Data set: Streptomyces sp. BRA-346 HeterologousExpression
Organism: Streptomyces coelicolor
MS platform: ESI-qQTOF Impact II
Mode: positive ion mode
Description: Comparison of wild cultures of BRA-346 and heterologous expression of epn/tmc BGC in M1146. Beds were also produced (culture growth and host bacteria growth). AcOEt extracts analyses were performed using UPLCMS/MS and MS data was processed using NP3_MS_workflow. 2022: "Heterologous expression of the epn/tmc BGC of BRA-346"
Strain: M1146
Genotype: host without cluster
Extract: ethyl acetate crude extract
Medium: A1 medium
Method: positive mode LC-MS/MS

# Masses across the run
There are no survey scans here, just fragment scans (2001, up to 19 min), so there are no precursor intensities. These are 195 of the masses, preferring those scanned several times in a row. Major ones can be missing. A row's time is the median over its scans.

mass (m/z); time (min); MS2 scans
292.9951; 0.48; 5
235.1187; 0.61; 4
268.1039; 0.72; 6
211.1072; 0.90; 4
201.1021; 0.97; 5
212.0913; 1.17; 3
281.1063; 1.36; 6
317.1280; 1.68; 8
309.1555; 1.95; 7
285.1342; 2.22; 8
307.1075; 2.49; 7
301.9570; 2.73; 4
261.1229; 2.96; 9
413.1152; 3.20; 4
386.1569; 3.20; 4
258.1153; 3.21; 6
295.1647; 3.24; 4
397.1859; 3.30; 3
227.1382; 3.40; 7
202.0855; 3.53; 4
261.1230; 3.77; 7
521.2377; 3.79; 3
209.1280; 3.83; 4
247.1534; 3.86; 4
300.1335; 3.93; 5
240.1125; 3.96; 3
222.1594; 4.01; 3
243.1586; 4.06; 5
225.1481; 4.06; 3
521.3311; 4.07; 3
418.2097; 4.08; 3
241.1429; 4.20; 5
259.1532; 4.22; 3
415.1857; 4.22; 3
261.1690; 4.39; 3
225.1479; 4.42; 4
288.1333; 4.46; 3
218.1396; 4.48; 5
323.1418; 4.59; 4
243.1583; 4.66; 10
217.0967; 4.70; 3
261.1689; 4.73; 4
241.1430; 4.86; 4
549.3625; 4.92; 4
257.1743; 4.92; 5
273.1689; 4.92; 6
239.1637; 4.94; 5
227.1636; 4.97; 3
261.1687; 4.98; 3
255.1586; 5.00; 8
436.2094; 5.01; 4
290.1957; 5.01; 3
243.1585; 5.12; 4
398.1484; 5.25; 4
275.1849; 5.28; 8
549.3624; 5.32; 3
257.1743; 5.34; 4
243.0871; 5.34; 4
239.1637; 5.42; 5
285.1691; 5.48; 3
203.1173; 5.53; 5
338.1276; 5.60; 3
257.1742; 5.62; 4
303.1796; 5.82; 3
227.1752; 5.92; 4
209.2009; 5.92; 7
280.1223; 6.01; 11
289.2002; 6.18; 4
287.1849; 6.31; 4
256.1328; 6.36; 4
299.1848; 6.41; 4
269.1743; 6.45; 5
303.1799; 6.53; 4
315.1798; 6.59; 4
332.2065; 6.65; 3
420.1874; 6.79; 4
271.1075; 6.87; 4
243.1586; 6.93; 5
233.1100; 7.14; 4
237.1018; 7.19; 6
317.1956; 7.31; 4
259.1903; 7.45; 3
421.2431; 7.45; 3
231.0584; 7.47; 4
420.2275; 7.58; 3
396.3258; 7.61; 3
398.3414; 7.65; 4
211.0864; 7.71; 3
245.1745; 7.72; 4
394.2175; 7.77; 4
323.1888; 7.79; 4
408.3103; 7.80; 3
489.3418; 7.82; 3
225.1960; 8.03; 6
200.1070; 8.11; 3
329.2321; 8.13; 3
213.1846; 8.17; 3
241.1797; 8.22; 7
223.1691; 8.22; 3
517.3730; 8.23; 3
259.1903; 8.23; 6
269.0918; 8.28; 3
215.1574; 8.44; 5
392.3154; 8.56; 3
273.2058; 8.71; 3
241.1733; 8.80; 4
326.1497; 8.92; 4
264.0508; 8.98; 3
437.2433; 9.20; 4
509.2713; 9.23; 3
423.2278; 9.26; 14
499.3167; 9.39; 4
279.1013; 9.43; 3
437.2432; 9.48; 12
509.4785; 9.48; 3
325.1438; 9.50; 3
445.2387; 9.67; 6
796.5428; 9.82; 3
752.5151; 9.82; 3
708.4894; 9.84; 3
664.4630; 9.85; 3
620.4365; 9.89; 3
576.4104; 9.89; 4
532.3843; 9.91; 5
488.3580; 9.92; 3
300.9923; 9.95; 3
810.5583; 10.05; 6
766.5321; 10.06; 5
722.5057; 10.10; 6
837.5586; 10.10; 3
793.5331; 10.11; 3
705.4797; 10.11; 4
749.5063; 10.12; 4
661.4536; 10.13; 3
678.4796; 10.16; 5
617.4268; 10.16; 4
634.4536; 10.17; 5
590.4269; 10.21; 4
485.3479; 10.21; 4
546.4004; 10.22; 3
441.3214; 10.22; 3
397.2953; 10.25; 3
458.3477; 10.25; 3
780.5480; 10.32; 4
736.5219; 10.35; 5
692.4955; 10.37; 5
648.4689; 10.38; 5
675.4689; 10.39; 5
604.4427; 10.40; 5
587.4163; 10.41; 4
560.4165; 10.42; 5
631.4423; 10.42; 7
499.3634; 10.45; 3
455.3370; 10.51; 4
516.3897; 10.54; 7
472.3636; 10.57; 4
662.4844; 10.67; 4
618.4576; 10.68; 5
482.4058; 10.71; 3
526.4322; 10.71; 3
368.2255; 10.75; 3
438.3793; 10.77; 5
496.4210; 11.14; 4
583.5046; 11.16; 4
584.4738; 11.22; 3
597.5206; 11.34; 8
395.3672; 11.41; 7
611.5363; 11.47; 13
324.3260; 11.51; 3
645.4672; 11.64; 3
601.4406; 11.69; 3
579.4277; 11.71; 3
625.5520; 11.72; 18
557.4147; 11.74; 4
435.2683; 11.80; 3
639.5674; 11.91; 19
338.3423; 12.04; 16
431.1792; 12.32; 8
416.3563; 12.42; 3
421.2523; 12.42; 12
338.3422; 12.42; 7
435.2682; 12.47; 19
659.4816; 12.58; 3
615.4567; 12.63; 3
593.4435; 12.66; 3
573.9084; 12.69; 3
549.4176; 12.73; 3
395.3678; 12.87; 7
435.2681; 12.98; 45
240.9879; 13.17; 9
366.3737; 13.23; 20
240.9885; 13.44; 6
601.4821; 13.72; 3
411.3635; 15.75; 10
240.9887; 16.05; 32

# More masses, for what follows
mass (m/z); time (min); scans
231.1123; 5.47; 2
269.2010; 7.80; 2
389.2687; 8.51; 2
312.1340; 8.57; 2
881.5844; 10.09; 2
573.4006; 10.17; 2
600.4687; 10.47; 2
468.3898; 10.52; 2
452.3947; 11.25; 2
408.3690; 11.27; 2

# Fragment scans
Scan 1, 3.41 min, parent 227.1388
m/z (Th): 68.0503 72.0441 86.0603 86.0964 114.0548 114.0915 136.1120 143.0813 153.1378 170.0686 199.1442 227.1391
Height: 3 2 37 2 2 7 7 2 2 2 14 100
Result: Level 2: cyclo(L-Leu-L-4-Hyp) | C11H18N2O3 | [M+H]+ | CC(C)CC1NC(=O)C2CC(O)CN2C1=O Isomers are not excluded. (Organic acids and derivatives / Carboxylic acids and derivatives).
Peak assignments:
m/z 227.1391 C11H19N2O3+ (precursor)
m/z 199.1442 C10H19N2O2+
m/z 153.1378 C9H17N2+
m/z 143.0813 C6H11N2O2+
m/z 136.1120 C9H14N+
m/z 114.0915 C6H12NO+
m/z 114.0548 C5H8NO2+
m/z 86.0964 C5H12N+
m/z 86.0603 C4H8NO+
m/z 72.0441 C3H6NO+
m/z 68.0503 C4H6N+

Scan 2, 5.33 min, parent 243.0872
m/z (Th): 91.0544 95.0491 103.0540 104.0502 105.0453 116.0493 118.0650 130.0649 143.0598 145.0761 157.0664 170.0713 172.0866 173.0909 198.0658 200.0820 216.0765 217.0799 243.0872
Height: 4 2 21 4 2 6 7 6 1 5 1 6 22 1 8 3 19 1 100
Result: C12H10N4O2, seen as [M+H]+. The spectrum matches lumichrome, Cc1cc2nc3[nH]c(=O)[nH]c(=O)c3nc2cc1C (MSI level 2). (Organoheterocyclic compounds > Pteridines and derivatives).
Peak assignments:
m/z 243.0872 C12H11N4O2+ (precursor)
m/z 216.0765 C11H10N3O2+
m/z 200.0820 C11H10N3O+
m/z 198.0658 C11H8N3O+
m/z 172.0866 C10H10N3+
m/z 170.0713 C10H8N3+
m/z 145.0761 C9H9N2+
m/z 143.0598 C9H7N2+
m/z 130.0649 C9H8N+
m/z 118.0650 C8H8N+
m/z 116.0493 C8H6N+
m/z 104.0502 C7H6N+
m/z 103.0540 C8H7+
m/z 95.0491 C6H7O+
m/z 91.0544 C7H7+

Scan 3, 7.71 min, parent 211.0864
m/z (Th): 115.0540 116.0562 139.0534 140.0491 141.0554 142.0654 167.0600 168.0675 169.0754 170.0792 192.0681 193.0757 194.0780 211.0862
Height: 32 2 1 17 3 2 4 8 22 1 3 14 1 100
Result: Tentatively 1-acetyl beta carboline, CC(=O)c1nccc2c1[nH]c1ccccc12 or a related isomer (C13H10N2O, [M+H]+). (p = 0.58).
Peak assignments:
m/z 211.0862 C13H11N2O+ (precursor)
m/z 193.0757 C13H9N2+
m/z 169.0754 C11H9N2+
m/z 168.0675 C11H8N2+•
m/z 167.0600 C11H7N2+
m/z 142.0654 C10H8N+
m/z 140.0491 C10H6N+
m/z 139.0534 C11H7+
m/z 115.0540 C9H7+
Candidates for C13H10N2O [M+H]+, with the chance of each:
1-acetyl beta carboline, CC(=O)c1nccc2c1[nH]c1ccccc12 (0.48)
1-(1H-perimidin-2-yl)ethanone, CC(=O)C1=Nc2cccc3cccc(c23)N1 (0.06)
1-(9H-pyrido[3,4-b]indol-4-yl)ethanone, CC(=O)c1cncc2[nH]c3ccccc3c12 (0.03)
not listed (0.43)

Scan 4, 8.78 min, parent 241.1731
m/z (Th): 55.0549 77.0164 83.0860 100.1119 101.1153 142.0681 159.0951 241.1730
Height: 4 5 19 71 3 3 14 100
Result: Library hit: N,N'-Dicyclohexylthiourea; C13H24N2S; [M+H]+; S=C(NC1CCCCC1)NC1CCCCC1. Stereochemistry is not determined.
Peak assignments:
m/z 241.1730 C13H25N2S+ (precursor)
m/z 159.0951 C7H15N2S+ from *NC(=S)NC1CCCCC1
m/z 100.1119 C6H14N+ from *NC1CCCCC1
m/z 83.0860 C6H11+ from *C1CCCCC1
m/z 55.0549 C4H7+

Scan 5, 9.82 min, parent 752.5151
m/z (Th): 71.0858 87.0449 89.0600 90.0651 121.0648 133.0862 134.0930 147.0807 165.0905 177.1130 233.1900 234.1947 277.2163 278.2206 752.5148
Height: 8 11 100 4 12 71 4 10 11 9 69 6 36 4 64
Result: Likely CC(C)(C)CC(C)(C)c1ccc(OCCOCCOCCOCCOCCOCCOCCOCCOCCOCCOCCOCCO)cc1 (C38H70O13, [M+NH4]+). (p = 0.74). Likely class: Benzene and substituted derivatives.
Peak assignments:
m/z 752.5148 C38H74NO13+ (precursor)
m/z 277.2163 C18H29O2+ from *CCOCCOc1ccc(C(C)(C)CC(C)(C)C)cc1
m/z 233.1900 C16H25O+ from *CCOc1ccc(C(C)(C)CC(C)(C)C)cc1
m/z 177.1130 C8H17O4+ from *CCOCCOCCOCCO
m/z 165.0905 C10H13O2+
m/z 147.0807 C10H11O+
m/z 133.0862 C6H13O3+ from *CCOCCOCCO
m/z 121.0648 C8H9O+
m/z 89.0600 C4H9O2+ from *CCOCCO
m/z 87.0449 C4H7O2+
m/z 71.0858 C5H11+ from *CC(C)(C)C
Candidates for C38H70O13 [M+NH4]+, with the chance of each:
CC(C)(C)CC(C)(C)c1ccc(OCCOCCOCCOCCOCCOCCOCCOCCOCCOCCOCCOCCO)cc1 (0.74)
CCCCCCCCc1ccc(OCCOCCOCCOCCOCCOCCOCCOCCOCCOCCOCCOCCO)cc1 (0.04)
not listed (0.22)

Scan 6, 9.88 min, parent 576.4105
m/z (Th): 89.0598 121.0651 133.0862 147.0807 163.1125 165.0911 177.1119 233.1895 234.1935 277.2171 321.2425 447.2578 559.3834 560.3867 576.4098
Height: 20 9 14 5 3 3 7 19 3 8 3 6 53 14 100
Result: Likely Anapoe-X-114, CC(C)(C)CC(C)(C)c1ccc(OCCOCCOCCOCCOCCOCCOCCOCCO)cc1 (C30H54O9, [M+NH4]+). (p = 0.74). Likely class: Benzene and substituted derivatives.
Peak assignments:
m/z 576.4098 C30H58NO9+ (precursor)
m/z 559.3834 C30H55O9+
m/z 447.2578 C22H39O9+ from *c1ccc(OCCOCCOCCOCCOCCOCCOCCOCCO)cc1
m/z 277.2171 C18H29O2+ from *CCOCCOc1ccc(C(C)(C)CC(C)(C)C)cc1
m/z 233.1895 C16H25O+ from *CCOc1ccc(C(C)(C)CC(C)(C)C)cc1
m/z 177.1119 C8H17O4+ from *CCOCCOCCOCCO
m/z 165.0911 C10H13O2+
m/z 163.1125 C11H15O+
m/z 147.0807 C10H11O+
m/z 133.0862 C6H13O3+ from *CCOCCOCCO
m/z 121.0651 C8H9O+
m/z 89.0598 C4H9O2+ from *CCOCCO
Candidates for C30H54O9 [M+NH4]+, with the chance of each:
Anapoe-X-114, CC(C)(C)CC(C)(C)c1ccc(OCCOCCOCCOCCOCCOCCOCCOCCO)cc1 (0.74)
CCCCCCCCc1ccc(OCCOCCOCCOCCOCCOCCOCCOCCO)cc1 (0.04)
not listed (0.22)

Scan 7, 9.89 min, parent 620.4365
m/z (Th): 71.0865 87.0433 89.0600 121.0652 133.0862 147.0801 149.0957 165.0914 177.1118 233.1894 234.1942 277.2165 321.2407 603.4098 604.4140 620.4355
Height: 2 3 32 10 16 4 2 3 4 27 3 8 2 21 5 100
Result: Tentatively Igepal CA, CC(C)(C)CC(C)(C)c1ccc(OCCOCCOCCOCCOCCOCCOCCOCCOCCO)cc1 (C32H58O10, [M+NH4]+). (p = 0.58). Likely class: Benzene and substituted derivatives.
Peak assignments:
m/z 620.4355 C32H62NO10+ (precursor)
m/z 603.4098 C32H59O10+
m/z 277.2165 C18H29O2+
m/z 233.1894 C16H25O+
m/z 177.1118 C8H17O4+
m/z 165.0914 C10H13O2+
m/z 149.0957 C10H13O+
m/z 147.0801 C10H11O+
m/z 133.0862 C6H13O3+
m/z 121.0652 C8H9O+
m/z 89.0600 C4H9O2+
m/z 87.0433 C4H7O2+
m/z 71.0865 C5H11+
Candidates for C32H58O10 [M+NH4]+, with the chance of each:
Igepal CA, CC(C)(C)CC(C)(C)c1ccc(OCCOCCOCCOCCOCCOCCOCCOCCOCCO)cc1 (0.58)
CCCCCCCCc1ccc(OCCOCCOCCOCCOCCOCCOCCOCCOCCO)cc1 (0.13)
not listed (0.29)

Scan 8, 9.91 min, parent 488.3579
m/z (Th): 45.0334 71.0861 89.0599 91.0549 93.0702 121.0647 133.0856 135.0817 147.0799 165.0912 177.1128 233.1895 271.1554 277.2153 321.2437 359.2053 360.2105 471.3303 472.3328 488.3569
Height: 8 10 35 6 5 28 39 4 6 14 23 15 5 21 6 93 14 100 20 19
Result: Likely CC(C)(C)CC(C)(C)c1ccc(OCCOCCOCCOCCOCCOCCO)cc1 (C26H46O7, [M+NH4]+). (p = 0.76). Likely class: Benzene and substituted derivatives.
Peak assignments:
m/z 488.3569 C26H50NO7+ (precursor)
m/z 471.3303 C26H47O7+
m/z 359.2053 C18H31O7+ from *c1ccc(OCCOCCOCCOCCOCCOCCO)cc1
m/z 233.1895 C16H25O+ from *CCOc1ccc(C(C)(C)CC(C)(C)C)cc1
m/z 165.0912 C10H13O2+
m/z 147.0799 C10H11O+
m/z 121.0647 C8H9O+
m/z 93.0702 C7H9+
m/z 91.0549 C7H7+
m/z 71.0861 C5H11+ from *CC(C)(C)C
m/z 45.0334 C2H5O+
Candidates for C26H46O7 [M+NH4]+, with the chance of each:
CC(C)(C)CC(C)(C)c1ccc(OCCOCCOCCOCCOCCOCCO)cc1 (0.76)
not listed (0.24)

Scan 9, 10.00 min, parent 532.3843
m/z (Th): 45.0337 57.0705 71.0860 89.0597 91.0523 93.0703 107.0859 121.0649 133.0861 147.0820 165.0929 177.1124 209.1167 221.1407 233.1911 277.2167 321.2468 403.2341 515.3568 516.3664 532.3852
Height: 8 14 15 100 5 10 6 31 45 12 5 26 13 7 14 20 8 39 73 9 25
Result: Likely CC(C)(C)CC(C)(C)c1ccc(OCCOCCOCCOCCOCCOCCOCCO)cc1 (C28H50O8, [M+NH4]+). (p = 0.77). Likely class: Benzene and substituted derivatives.
Peak assignments:
m/z 532.3852 C28H54NO8+ (precursor)
m/z 515.3568 C28H51O8+
m/z 403.2341 C20H35O8+ from *c1ccc(OCCOCCOCCOCCOCCOCCOCCO)cc1
m/z 277.2167 C18H29O2+ from *CCOCCOc1ccc(C(C)(C)CC(C)(C)C)cc1
m/z 209.1167 C12H17O3+
m/z 121.0649 C8H9O+
m/z 107.0859 C8H11+
m/z 93.0703 C7H9+
m/z 71.0860 C5H11+ from *CC(C)(C)C
m/z 57.0705 C4H9+ from *C(C)(C)C
m/z 45.0337 C2H5O+
Candidates for C28H50O8 [M+NH4]+, with the chance of each:
CC(C)(C)CC(C)(C)c1ccc(OCCOCCOCCOCCOCCOCCOCCO)cc1 (0.77)
not listed (0.23)

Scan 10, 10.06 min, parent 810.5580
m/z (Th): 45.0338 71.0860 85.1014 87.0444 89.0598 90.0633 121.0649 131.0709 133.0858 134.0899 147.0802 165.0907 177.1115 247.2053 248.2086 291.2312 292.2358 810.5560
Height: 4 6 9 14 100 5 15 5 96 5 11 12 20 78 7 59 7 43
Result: Tentatively CCCCCCCCCc1ccc(OCCOCCOCCOCCOCCOCCOCCOCCOCCOCCOCCOCCOCCO)cc1 or a related isomer (C41H76O14, [M+NH4]+). (p = 0.52).
Peak assignments:
m/z 810.5560 C41H80NO14+ (precursor)
m/z 291.2312 C19H31O2+
m/z 247.2053 C17H27O+
m/z 177.1115 C8H17O4+
m/z 165.0907 C10H13O2+
m/z 147.0802 C10H11O+
m/z 133.0858 C6H13O3+
m/z 131.0709 C6H11O3+
m/z 121.0649 C8H9O+
m/z 89.0598 C4H9O2+
m/z 87.0444 C4H7O2+
m/z 85.1014 C6H13+
m/z 71.0860 C5H11+
m/z 45.0338 C2H5O+
Candidates for C41H76O14 [M+NH4]+, with the chance of each:
CCCCCCCCCc1ccc(OCCOCCOCCOCCOCCOCCOCCOCCOCCOCCOCCOCCOCCO)cc1 (0.23)
CCCCCCC(C)(C)c1ccc(OCCOCCOCCOCCOCCOCCOCCOCCOCCOCCOCCOCCOCCO)cc1 (0.05)
CCC(C)CCC(CC)c1ccc(OCCOCCOCCOCCOCCOCCOCCOCCOCCOCCOCCOCCOCCO)cc1 (0.05)
CCCCCC(C)(CC)c1ccc(OCCOCCOCCOCCOCCOCCOCCOCCOCCOCCOCCOCCOCCO)cc1 (0.03)
not listed (0.64)

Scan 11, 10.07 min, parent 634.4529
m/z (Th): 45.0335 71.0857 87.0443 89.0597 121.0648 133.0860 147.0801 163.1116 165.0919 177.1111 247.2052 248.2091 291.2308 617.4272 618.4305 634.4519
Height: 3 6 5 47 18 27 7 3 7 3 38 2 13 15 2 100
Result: Tentative: Nonoxynol-9 (C33H60O10, [M+NH4]+), CCCCCCCCCc1ccc(OCCOCCOCCOCCOCCOCCOCCOCCOCCO)cc1, or a close isomer. Compound class: Phenol ethers.
Peak assignments:
m/z 634.4519 C33H64NO10+ (precursor)
m/z 617.4272 C33H61O10+
m/z 291.2308 C19H31O2+
m/z 247.2052 C17H27O+
m/z 165.0919 C10H13O2+
m/z 163.1116 C11H15O+
m/z 147.0801 C10H11O+
m/z 133.0860 C6H13O3+
m/z 121.0648 C8H9O+
m/z 89.0597 C4H9O2+
m/z 87.0443 C4H7O2+
m/z 71.0857 C5H11+

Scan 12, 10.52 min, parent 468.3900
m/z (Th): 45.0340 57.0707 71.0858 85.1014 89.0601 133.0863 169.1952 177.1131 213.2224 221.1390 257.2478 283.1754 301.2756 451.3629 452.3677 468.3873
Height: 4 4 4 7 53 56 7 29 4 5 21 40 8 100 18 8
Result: Likely Hexaethylene glycol monododecyl ether, CCCCCCCCCCCCOCCOCCOCCOCCOCCOCCO or a close isomer (C24H50O7, [M+NH4]+). (p = 0.70). Likely class: Organooxygen compounds.
Peak assignments:
m/z 468.3873 C24H54NO7+ (precursor)
m/z 451.3629 C24H51O7+
m/z 283.1754 C12H27O7+
m/z 257.2478 C16H33O2+
m/z 169.1952 C12H25+
m/z 85.1014 C6H13+
m/z 71.0858 C5H11+
m/z 57.0707 C4H9+
m/z 45.0340 C2H5O+

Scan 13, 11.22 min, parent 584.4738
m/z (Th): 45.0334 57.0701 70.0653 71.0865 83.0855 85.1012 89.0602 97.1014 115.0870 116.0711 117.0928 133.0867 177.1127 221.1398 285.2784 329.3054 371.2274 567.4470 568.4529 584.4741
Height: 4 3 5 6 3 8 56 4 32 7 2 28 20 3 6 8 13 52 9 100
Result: Tentatively CCCCCCCCCCCCCCOCCOCCOCCOCCOCCOCCOCCOCCO or a related isomer (C30H62O9, [M+NH4]+). (p = 0.61). Likely class: Organooxygen compounds.
Peak assignments:
m/z 584.4741 C30H66NO9+ (precursor)
m/z 567.4470 C30H63O9+
m/z 371.2274 C16H35O9+
m/z 285.2784 C18H37O2+
m/z 177.1127 C8H17O4+
m/z 133.0867 C6H13O3+
m/z 97.1014 C7H13+
m/z 89.0602 C4H9O2+
m/z 85.1012 C6H13+
m/z 83.0855 C6H11+
m/z 57.0701 C4H9+
m/z 45.0334 C2H5O+

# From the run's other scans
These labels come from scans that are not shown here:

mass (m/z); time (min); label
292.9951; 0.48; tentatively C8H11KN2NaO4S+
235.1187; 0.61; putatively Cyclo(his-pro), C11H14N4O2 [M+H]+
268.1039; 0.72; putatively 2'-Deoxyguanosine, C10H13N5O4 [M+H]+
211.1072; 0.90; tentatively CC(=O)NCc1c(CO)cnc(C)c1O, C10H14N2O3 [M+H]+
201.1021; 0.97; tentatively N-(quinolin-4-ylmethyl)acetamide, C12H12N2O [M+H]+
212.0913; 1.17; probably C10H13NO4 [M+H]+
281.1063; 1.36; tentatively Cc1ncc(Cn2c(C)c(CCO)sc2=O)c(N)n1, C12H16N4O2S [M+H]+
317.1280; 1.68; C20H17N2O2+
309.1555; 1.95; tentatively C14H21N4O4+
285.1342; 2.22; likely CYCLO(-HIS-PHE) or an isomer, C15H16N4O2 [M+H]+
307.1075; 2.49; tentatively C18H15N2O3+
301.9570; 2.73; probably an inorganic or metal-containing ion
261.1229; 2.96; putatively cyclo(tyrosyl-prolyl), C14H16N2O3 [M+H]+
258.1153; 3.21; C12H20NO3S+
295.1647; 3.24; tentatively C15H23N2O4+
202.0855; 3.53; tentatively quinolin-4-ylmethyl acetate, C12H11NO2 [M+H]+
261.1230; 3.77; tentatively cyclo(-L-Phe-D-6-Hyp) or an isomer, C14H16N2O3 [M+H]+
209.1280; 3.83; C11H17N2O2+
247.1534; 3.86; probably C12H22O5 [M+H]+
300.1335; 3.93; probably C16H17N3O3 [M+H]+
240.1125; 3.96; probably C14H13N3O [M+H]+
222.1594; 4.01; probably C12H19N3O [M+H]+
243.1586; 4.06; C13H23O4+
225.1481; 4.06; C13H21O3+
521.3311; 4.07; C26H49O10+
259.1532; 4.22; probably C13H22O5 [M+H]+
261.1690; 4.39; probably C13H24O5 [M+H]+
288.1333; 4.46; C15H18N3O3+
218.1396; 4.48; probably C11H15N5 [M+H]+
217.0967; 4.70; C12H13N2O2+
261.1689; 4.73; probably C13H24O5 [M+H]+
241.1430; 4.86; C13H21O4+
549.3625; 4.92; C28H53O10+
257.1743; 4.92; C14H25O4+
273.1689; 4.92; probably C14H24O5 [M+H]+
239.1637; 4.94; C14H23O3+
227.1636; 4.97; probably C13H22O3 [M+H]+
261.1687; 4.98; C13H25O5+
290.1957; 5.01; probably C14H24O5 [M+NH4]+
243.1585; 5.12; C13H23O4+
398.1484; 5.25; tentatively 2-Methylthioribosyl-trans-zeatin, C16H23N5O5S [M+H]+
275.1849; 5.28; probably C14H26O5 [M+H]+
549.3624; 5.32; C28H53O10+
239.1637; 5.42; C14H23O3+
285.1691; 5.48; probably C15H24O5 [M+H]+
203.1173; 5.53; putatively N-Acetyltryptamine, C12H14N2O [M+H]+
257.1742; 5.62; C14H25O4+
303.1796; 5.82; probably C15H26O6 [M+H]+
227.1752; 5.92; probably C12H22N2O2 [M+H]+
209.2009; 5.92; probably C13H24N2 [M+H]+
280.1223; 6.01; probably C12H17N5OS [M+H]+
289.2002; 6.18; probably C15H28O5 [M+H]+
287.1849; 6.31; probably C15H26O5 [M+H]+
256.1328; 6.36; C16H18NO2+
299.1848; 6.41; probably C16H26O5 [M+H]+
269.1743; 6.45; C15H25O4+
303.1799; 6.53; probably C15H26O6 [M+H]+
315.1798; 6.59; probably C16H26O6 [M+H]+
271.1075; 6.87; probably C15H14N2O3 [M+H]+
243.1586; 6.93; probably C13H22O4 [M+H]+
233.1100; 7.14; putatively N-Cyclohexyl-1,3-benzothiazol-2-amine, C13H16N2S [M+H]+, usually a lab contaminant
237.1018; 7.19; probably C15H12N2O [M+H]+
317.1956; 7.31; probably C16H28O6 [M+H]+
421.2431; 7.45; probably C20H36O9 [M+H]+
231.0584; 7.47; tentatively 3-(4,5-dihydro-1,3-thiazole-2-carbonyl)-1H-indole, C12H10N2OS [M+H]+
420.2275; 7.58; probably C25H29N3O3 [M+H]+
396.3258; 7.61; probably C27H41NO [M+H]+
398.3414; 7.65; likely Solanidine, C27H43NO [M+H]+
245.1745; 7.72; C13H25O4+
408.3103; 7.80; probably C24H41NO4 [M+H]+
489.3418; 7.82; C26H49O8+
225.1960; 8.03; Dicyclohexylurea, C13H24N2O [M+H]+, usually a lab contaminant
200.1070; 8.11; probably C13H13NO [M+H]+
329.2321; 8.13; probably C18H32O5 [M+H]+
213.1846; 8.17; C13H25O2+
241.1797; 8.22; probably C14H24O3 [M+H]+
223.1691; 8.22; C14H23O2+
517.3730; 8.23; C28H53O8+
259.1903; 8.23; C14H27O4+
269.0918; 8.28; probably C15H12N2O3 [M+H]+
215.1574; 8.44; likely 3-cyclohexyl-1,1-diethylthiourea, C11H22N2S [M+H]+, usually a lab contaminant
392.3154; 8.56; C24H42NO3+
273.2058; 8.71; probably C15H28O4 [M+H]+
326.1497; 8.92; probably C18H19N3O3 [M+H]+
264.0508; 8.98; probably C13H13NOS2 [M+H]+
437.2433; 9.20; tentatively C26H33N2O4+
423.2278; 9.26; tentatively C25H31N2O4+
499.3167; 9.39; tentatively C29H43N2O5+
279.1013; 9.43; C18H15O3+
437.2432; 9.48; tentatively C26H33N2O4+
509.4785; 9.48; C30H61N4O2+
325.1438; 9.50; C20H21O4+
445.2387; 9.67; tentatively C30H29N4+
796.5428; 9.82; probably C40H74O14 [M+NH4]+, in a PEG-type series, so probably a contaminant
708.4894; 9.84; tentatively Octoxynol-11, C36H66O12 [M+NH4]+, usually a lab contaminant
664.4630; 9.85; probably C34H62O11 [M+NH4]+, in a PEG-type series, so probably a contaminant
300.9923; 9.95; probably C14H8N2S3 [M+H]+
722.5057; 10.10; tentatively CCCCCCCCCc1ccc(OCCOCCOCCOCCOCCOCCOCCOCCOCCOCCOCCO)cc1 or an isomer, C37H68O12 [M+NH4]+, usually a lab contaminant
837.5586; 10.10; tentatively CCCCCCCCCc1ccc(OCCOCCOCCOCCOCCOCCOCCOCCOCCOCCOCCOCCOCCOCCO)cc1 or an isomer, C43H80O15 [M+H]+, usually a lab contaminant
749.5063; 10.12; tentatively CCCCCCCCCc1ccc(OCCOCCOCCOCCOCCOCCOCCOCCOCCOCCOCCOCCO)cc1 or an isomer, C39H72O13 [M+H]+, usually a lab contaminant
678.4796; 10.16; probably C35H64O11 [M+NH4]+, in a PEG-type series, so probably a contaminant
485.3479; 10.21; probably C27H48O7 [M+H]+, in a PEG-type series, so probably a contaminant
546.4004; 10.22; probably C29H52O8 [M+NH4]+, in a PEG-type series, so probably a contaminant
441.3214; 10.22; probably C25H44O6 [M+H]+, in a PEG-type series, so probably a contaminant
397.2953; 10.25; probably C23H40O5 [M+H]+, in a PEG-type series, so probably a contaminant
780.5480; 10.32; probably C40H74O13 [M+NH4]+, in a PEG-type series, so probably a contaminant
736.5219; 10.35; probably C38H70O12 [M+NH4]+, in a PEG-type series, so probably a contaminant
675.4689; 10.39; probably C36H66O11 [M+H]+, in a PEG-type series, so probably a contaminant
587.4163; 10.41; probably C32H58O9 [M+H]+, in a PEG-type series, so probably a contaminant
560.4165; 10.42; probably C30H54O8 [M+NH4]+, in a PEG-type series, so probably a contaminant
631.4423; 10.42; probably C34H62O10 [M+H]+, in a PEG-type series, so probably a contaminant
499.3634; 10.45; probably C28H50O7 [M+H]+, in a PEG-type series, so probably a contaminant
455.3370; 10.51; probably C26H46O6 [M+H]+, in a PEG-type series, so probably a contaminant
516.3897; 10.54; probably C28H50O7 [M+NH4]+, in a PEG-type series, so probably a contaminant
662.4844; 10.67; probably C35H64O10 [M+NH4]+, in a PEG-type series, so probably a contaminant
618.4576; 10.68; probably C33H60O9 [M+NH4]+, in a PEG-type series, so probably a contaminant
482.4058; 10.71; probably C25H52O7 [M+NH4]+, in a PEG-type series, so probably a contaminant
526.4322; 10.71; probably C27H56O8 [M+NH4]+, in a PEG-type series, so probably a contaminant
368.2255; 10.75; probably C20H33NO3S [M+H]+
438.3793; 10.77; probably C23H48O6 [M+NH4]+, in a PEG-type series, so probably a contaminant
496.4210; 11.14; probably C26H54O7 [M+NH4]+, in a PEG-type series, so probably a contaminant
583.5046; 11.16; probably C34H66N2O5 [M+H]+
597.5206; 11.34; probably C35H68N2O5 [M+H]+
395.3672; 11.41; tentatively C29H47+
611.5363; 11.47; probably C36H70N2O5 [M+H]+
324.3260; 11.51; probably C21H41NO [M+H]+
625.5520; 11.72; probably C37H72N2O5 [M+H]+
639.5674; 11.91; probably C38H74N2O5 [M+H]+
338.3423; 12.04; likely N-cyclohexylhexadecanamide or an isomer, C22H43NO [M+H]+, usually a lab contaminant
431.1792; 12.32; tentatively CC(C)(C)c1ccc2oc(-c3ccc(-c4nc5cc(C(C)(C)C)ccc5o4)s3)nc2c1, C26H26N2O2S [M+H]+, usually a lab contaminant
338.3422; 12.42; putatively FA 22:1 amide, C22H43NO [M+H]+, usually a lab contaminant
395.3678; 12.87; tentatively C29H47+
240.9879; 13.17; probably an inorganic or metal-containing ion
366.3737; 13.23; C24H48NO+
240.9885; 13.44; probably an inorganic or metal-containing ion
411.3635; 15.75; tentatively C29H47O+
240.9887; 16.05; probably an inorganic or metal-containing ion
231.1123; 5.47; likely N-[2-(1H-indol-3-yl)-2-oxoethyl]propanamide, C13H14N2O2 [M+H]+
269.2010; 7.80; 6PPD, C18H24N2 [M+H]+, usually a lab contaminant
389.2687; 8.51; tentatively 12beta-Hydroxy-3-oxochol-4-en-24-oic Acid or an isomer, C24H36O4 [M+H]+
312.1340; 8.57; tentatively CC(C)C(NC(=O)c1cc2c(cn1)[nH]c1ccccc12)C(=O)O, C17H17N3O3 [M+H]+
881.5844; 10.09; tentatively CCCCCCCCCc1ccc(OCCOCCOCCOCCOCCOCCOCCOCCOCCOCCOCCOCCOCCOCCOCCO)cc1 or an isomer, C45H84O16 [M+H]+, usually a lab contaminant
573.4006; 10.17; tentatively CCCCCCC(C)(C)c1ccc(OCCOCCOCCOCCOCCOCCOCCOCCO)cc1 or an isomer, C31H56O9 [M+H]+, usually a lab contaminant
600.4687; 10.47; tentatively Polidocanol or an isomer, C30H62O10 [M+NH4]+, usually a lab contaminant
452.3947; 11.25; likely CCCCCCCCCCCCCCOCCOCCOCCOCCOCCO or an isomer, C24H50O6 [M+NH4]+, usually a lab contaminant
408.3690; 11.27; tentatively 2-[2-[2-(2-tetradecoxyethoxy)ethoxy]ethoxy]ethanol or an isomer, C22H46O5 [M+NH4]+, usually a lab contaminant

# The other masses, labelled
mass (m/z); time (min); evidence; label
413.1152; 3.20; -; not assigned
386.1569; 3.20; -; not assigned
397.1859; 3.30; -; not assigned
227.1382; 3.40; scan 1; putatively cyclo(L-Leu-L-4-Hyp) or an isomer, C11H18N2O3 [M+H]+
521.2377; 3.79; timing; probably [2M+H]+ of the molecule that gives 261.1230 (tentatively cyclo(-L-Phe-D-6-Hyp) or an isomer)
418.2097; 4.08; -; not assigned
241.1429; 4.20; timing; probably [M+H-H2O]+ of the molecule that gives 259.1532 (C13H22O5)
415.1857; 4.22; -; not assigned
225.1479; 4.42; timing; probably [M+H-2H2O]+ of the molecule that gives 261.1690 (C13H24O5)
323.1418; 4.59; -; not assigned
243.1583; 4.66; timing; probably [M+H-H2O]+ of the molecule that gives 261.1689 (C13H24O5)
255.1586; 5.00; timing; probably [M+H-H2O]+ of the molecule that gives 273.1689 (C14H24O5)
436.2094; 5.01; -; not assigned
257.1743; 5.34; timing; probably [M+H-H2O]+ of the molecule that gives 275.1849 (C14H26O5)
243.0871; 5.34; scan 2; putatively lumichrome, C12H10N4O2 [M+H]+
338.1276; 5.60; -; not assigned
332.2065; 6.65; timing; probably [M+NH4]+ of the molecule that gives 315.1798 (C16H26O6)
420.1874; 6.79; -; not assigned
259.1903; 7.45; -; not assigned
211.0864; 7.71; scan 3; tentatively 1-acetyl beta carboline or an isomer, C13H10N2O [M+H]+
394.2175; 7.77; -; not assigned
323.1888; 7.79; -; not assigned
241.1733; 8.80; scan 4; putatively N,N'-Dicyclohexylthiourea, C13H24N2S [M+H]+, usually a lab contaminant
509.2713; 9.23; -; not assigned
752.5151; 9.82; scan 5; likely CC(C)(C)CC(C)(C)c1ccc(OCCOCCOCCOCCOCCOCCOCCOCCOCCOCCOCCOCCO)cc1, C38H70O13 [M+NH4]+, usually a lab contaminant
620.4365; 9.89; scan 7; tentatively Igepal CA, C32H58O10 [M+NH4]+, usually a lab contaminant
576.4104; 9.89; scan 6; likely Anapoe-X-114, C30H54O9 [M+NH4]+, usually a lab contaminant
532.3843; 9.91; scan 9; likely CC(C)(C)CC(C)(C)c1ccc(OCCOCCOCCOCCOCCOCCOCCO)cc1, C28H50O8 [M+NH4]+, usually a lab contaminant
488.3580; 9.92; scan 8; likely CC(C)(C)CC(C)(C)c1ccc(OCCOCCOCCOCCOCCOCCO)cc1, C26H46O7 [M+NH4]+, usually a lab contaminant
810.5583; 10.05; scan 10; tentatively CCCCCCCCCc1ccc(OCCOCCOCCOCCOCCOCCOCCOCCOCCOCCOCCOCCOCCO)cc1 or an isomer, C41H76O14 [M+NH4]+, usually a lab contaminant
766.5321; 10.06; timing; probably [M+NH4]+ of the molecule that gives 749.5063 (C39H72O13), usually a lab contaminant
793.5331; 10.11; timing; probably [M+H]+ of the molecule that gives 810.5583 (C41H76O14), usually a lab contaminant
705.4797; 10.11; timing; probably [M+H]+ of the molecule that gives 722.5057 (C37H68O12), usually a lab contaminant
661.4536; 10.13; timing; probably [M+H]+ of the molecule that gives 678.4796 (C35H64O11), in a PEG-type series, so probably a contaminant
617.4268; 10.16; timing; probably [M+H]+ of the molecule that gives 634.4536 (tentatively Nonoxynol-9 or an isomer), usually a lab contaminant
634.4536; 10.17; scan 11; tentatively Nonoxynol-9 or an isomer, C33H60O10 [M+NH4]+, usually a lab contaminant
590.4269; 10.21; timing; probably [M+NH4]+ of the molecule that gives 573.4006 (C31H56O9), usually a lab contaminant
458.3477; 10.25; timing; probably [M+NH4]+ of the molecule that gives 441.3214 (C25H44O6), in a PEG-type series, so probably a contaminant
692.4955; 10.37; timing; probably [M+NH4]+ of the molecule that gives 675.4689 (C36H66O11), in a PEG-type series, so probably a contaminant
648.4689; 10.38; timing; probably [M+NH4]+ of the molecule that gives 631.4423 (C34H62O10), in a PEG-type series, so probably a contaminant
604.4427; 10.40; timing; probably [M+NH4]+ of the molecule that gives 587.4163 (C32H58O9), in a PEG-type series, so probably a contaminant
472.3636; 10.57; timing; probably [M+NH4]+ of the molecule that gives 455.3370 (C26H46O6), in a PEG-type series, so probably a contaminant
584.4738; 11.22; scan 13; tentatively CCCCCCCCCCCCCCOCCOCCOCCOCCOCCOCCOCCOCCO or an isomer, C30H62O9 [M+NH4]+, usually a lab contaminant
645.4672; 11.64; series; likely a PEG-type polymer or detergent, one of a series with steps of C2H4O
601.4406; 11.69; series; likely a PEG-type polymer or detergent, one of a series with steps of C2H4O
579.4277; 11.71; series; likely a PEG-type polymer or detergent, one of a series with steps of C2H4O
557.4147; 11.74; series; likely a PEG-type polymer or detergent, one of a series with steps of C2H4O
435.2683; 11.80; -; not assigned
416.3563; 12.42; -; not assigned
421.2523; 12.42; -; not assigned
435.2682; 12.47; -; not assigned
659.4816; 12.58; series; likely a PEG-type polymer or detergent, one of a series with steps of C2H4O
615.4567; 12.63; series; likely a PEG-type polymer or detergent, one of a series with steps of C2H4O
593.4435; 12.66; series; likely a PEG-type polymer or detergent, one of a series with steps of C2H4O
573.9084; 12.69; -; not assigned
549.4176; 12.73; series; likely a PEG-type polymer or detergent, one of a series with steps of C2H4O
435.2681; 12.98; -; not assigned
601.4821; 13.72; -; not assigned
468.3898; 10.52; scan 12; likely Hexaethylene glycol monododecyl ether or an isomer, C24H50O7 [M+NH4]+, usually a lab contaminant

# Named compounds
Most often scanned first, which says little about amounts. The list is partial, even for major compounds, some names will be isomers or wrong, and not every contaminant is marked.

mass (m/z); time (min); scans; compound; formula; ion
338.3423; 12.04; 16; likely N-cyclohexylhexadecanamide or an isomer, usually a lab contaminant; C22H43NO; [M+H]+
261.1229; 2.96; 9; putatively cyclo(tyrosyl-prolyl); C14H16N2O3; [M+H]+
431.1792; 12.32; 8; tentatively CC(C)(C)c1ccc2oc(-c3ccc(-c4nc5cc(C(C)(C)C)ccc5o4)s3)nc2c1, usually a lab contaminant; C26H26N2O2S; [M+H]+
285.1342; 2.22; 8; likely CYCLO(-HIS-PHE) or an isomer; C15H16N4O2; [M+H]+
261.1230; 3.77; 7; tentatively cyclo(-L-Phe-D-6-Hyp) or an isomer; C14H16N2O3; [M+H]+
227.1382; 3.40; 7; putatively cyclo(L-Leu-L-4-Hyp) or an isomer; C11H18N2O3; [M+H]+
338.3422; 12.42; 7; putatively FA 22:1 amide, usually a lab contaminant; C22H43NO; [M+H]+
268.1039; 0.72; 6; putatively 2'-Deoxyguanosine; C10H13N5O4; [M+H]+
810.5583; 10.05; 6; tentatively CCCCCCCCCc1ccc(OCCOCCOCCOCCOCCOCCOCCOCCOCCOCCOCCOCCOCCO)cc1 or an isomer, usually a lab contaminant; C41H76O14; [M+NH4]+
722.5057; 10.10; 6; tentatively CCCCCCCCCc1ccc(OCCOCCOCCOCCOCCOCCOCCOCCOCCOCCOCCO)cc1 or an isomer, usually a lab contaminant; C37H68O12; [M+NH4]+
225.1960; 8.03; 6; Dicyclohexylurea, usually a lab contaminant; C13H24N2O; [M+H]+
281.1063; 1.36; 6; tentatively Cc1ncc(Cn2c(C)c(CCO)sc2=O)c(N)n1; C12H16N4O2S; [M+H]+
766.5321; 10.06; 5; tentatively CCCCCCCCCc1ccc(OCCOCCOCCOCCOCCOCCOCCOCCOCCOCCOCCOCCO)cc1 or an isomer, usually a lab contaminant; C39H72O13; probably [M+NH4]+
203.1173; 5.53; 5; putatively N-Acetyltryptamine; C12H14N2O; [M+H]+
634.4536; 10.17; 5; tentatively Nonoxynol-9 or an isomer, usually a lab contaminant; C33H60O10; [M+NH4]+
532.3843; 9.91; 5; likely CC(C)(C)CC(C)(C)c1ccc(OCCOCCOCCOCCOCCOCCOCCO)cc1, usually a lab contaminant; C28H50O8; [M+NH4]+
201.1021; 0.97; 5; tentatively N-(quinolin-4-ylmethyl)acetamide; C12H12N2O; [M+H]+
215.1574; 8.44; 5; likely 3-cyclohexyl-1,1-diethylthiourea, usually a lab contaminant; C11H22N2S; [M+H]+
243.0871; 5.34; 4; putatively lumichrome; C12H10N4O2; [M+H]+
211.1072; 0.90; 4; tentatively CC(=O)NCc1c(CO)cnc(C)c1O; C10H14N2O3; [M+H]+
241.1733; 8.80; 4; putatively N,N'-Dicyclohexylthiourea, usually a lab contaminant; C13H24N2S; [M+H]+
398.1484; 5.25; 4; tentatively 2-Methylthioribosyl-trans-zeatin; C16H23N5O5S; [M+H]+
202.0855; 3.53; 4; tentatively quinolin-4-ylmethyl acetate; C12H11NO2; [M+H]+
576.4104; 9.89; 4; likely Anapoe-X-114, usually a lab contaminant; C30H54O9; [M+NH4]+
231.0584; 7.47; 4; tentatively 3-(4,5-dihydro-1,3-thiazole-2-carbonyl)-1H-indole; C12H10N2OS; [M+H]+
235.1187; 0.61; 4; putatively Cyclo(his-pro); C11H14N4O2; [M+H]+
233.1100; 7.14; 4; putatively N-Cyclohexyl-1,3-benzothiazol-2-amine, usually a lab contaminant; C13H16N2S; [M+H]+
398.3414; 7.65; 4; likely Solanidine; C27H43NO; [M+H]+
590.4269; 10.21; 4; tentatively CCCCCCC(C)(C)c1ccc(OCCOCCOCCOCCOCCOCCOCCOCCO)cc1 or an isomer, usually a lab contaminant; C31H56O9; probably [M+NH4]+
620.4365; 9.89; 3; tentatively Igepal CA, usually a lab contaminant; C32H58O10; [M+NH4]+
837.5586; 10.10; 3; tentatively CCCCCCCCCc1ccc(OCCOCCOCCOCCOCCOCCOCCOCCOCCOCCOCCOCCOCCOCCO)cc1 or an isomer, usually a lab contaminant; C43H80O15; [M+H]+
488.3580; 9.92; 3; likely CC(C)(C)CC(C)(C)c1ccc(OCCOCCOCCOCCOCCOCCO)cc1, usually a lab contaminant; C26H46O7; [M+NH4]+
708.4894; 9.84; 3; tentatively Octoxynol-11, usually a lab contaminant; C36H66O12; [M+NH4]+
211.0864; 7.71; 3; tentatively 1-acetyl beta carboline or an isomer; C13H10N2O; [M+H]+
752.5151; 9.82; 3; likely CC(C)(C)CC(C)(C)c1ccc(OCCOCCOCCOCCOCCOCCOCCOCCOCCOCCOCCOCCO)cc1, usually a lab contaminant; C38H70O13; [M+NH4]+
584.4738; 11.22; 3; tentatively CCCCCCCCCCCCCCOCCOCCOCCOCCOCCOCCOCCOCCO or an isomer, usually a lab contaminant; C30H62O9; [M+NH4]+
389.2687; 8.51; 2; tentatively 12beta-Hydroxy-3-oxochol-4-en-24-oic Acid or an isomer; C24H36O4; [M+H]+
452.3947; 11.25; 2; likely CCCCCCCCCCCCCCOCCOCCOCCOCCOCCO or an isomer, usually a lab contaminant; C24H50O6; [M+NH4]+
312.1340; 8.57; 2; tentatively CC(C)C(NC(=O)c1cc2c(cn1)[nH]c1ccccc12)C(=O)O; C17H17N3O3; [M+H]+
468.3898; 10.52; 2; likely Hexaethylene glycol monododecyl ether or an isomer, usually a lab contaminant; C24H50O7; [M+NH4]+
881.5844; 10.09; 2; tentatively CCCCCCCCCc1ccc(OCCOCCOCCOCCOCCOCCOCCOCCOCCOCCOCCOCCOCCOCCOCCO)cc1 or an isomer, usually a lab contaminant; C45H84O16; [M+H]+
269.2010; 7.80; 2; 6PPD, usually a lab contaminant; C18H24N2; [M+H]+
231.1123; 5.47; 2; likely N-[2-(1H-indol-3-yl)-2-oxoethyl]propanamide; C13H14N2O2; [M+H]+
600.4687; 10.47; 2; tentatively Polidocanol or an isomer, usually a lab contaminant; C30H62O10; [M+NH4]+
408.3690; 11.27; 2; tentatively 2-[2-[2-(2-tetradecoxyethoxy)ethoxy]ethoxy]ethanol or an isomer, usually a lab contaminant; C22H46O5; [M+NH4]+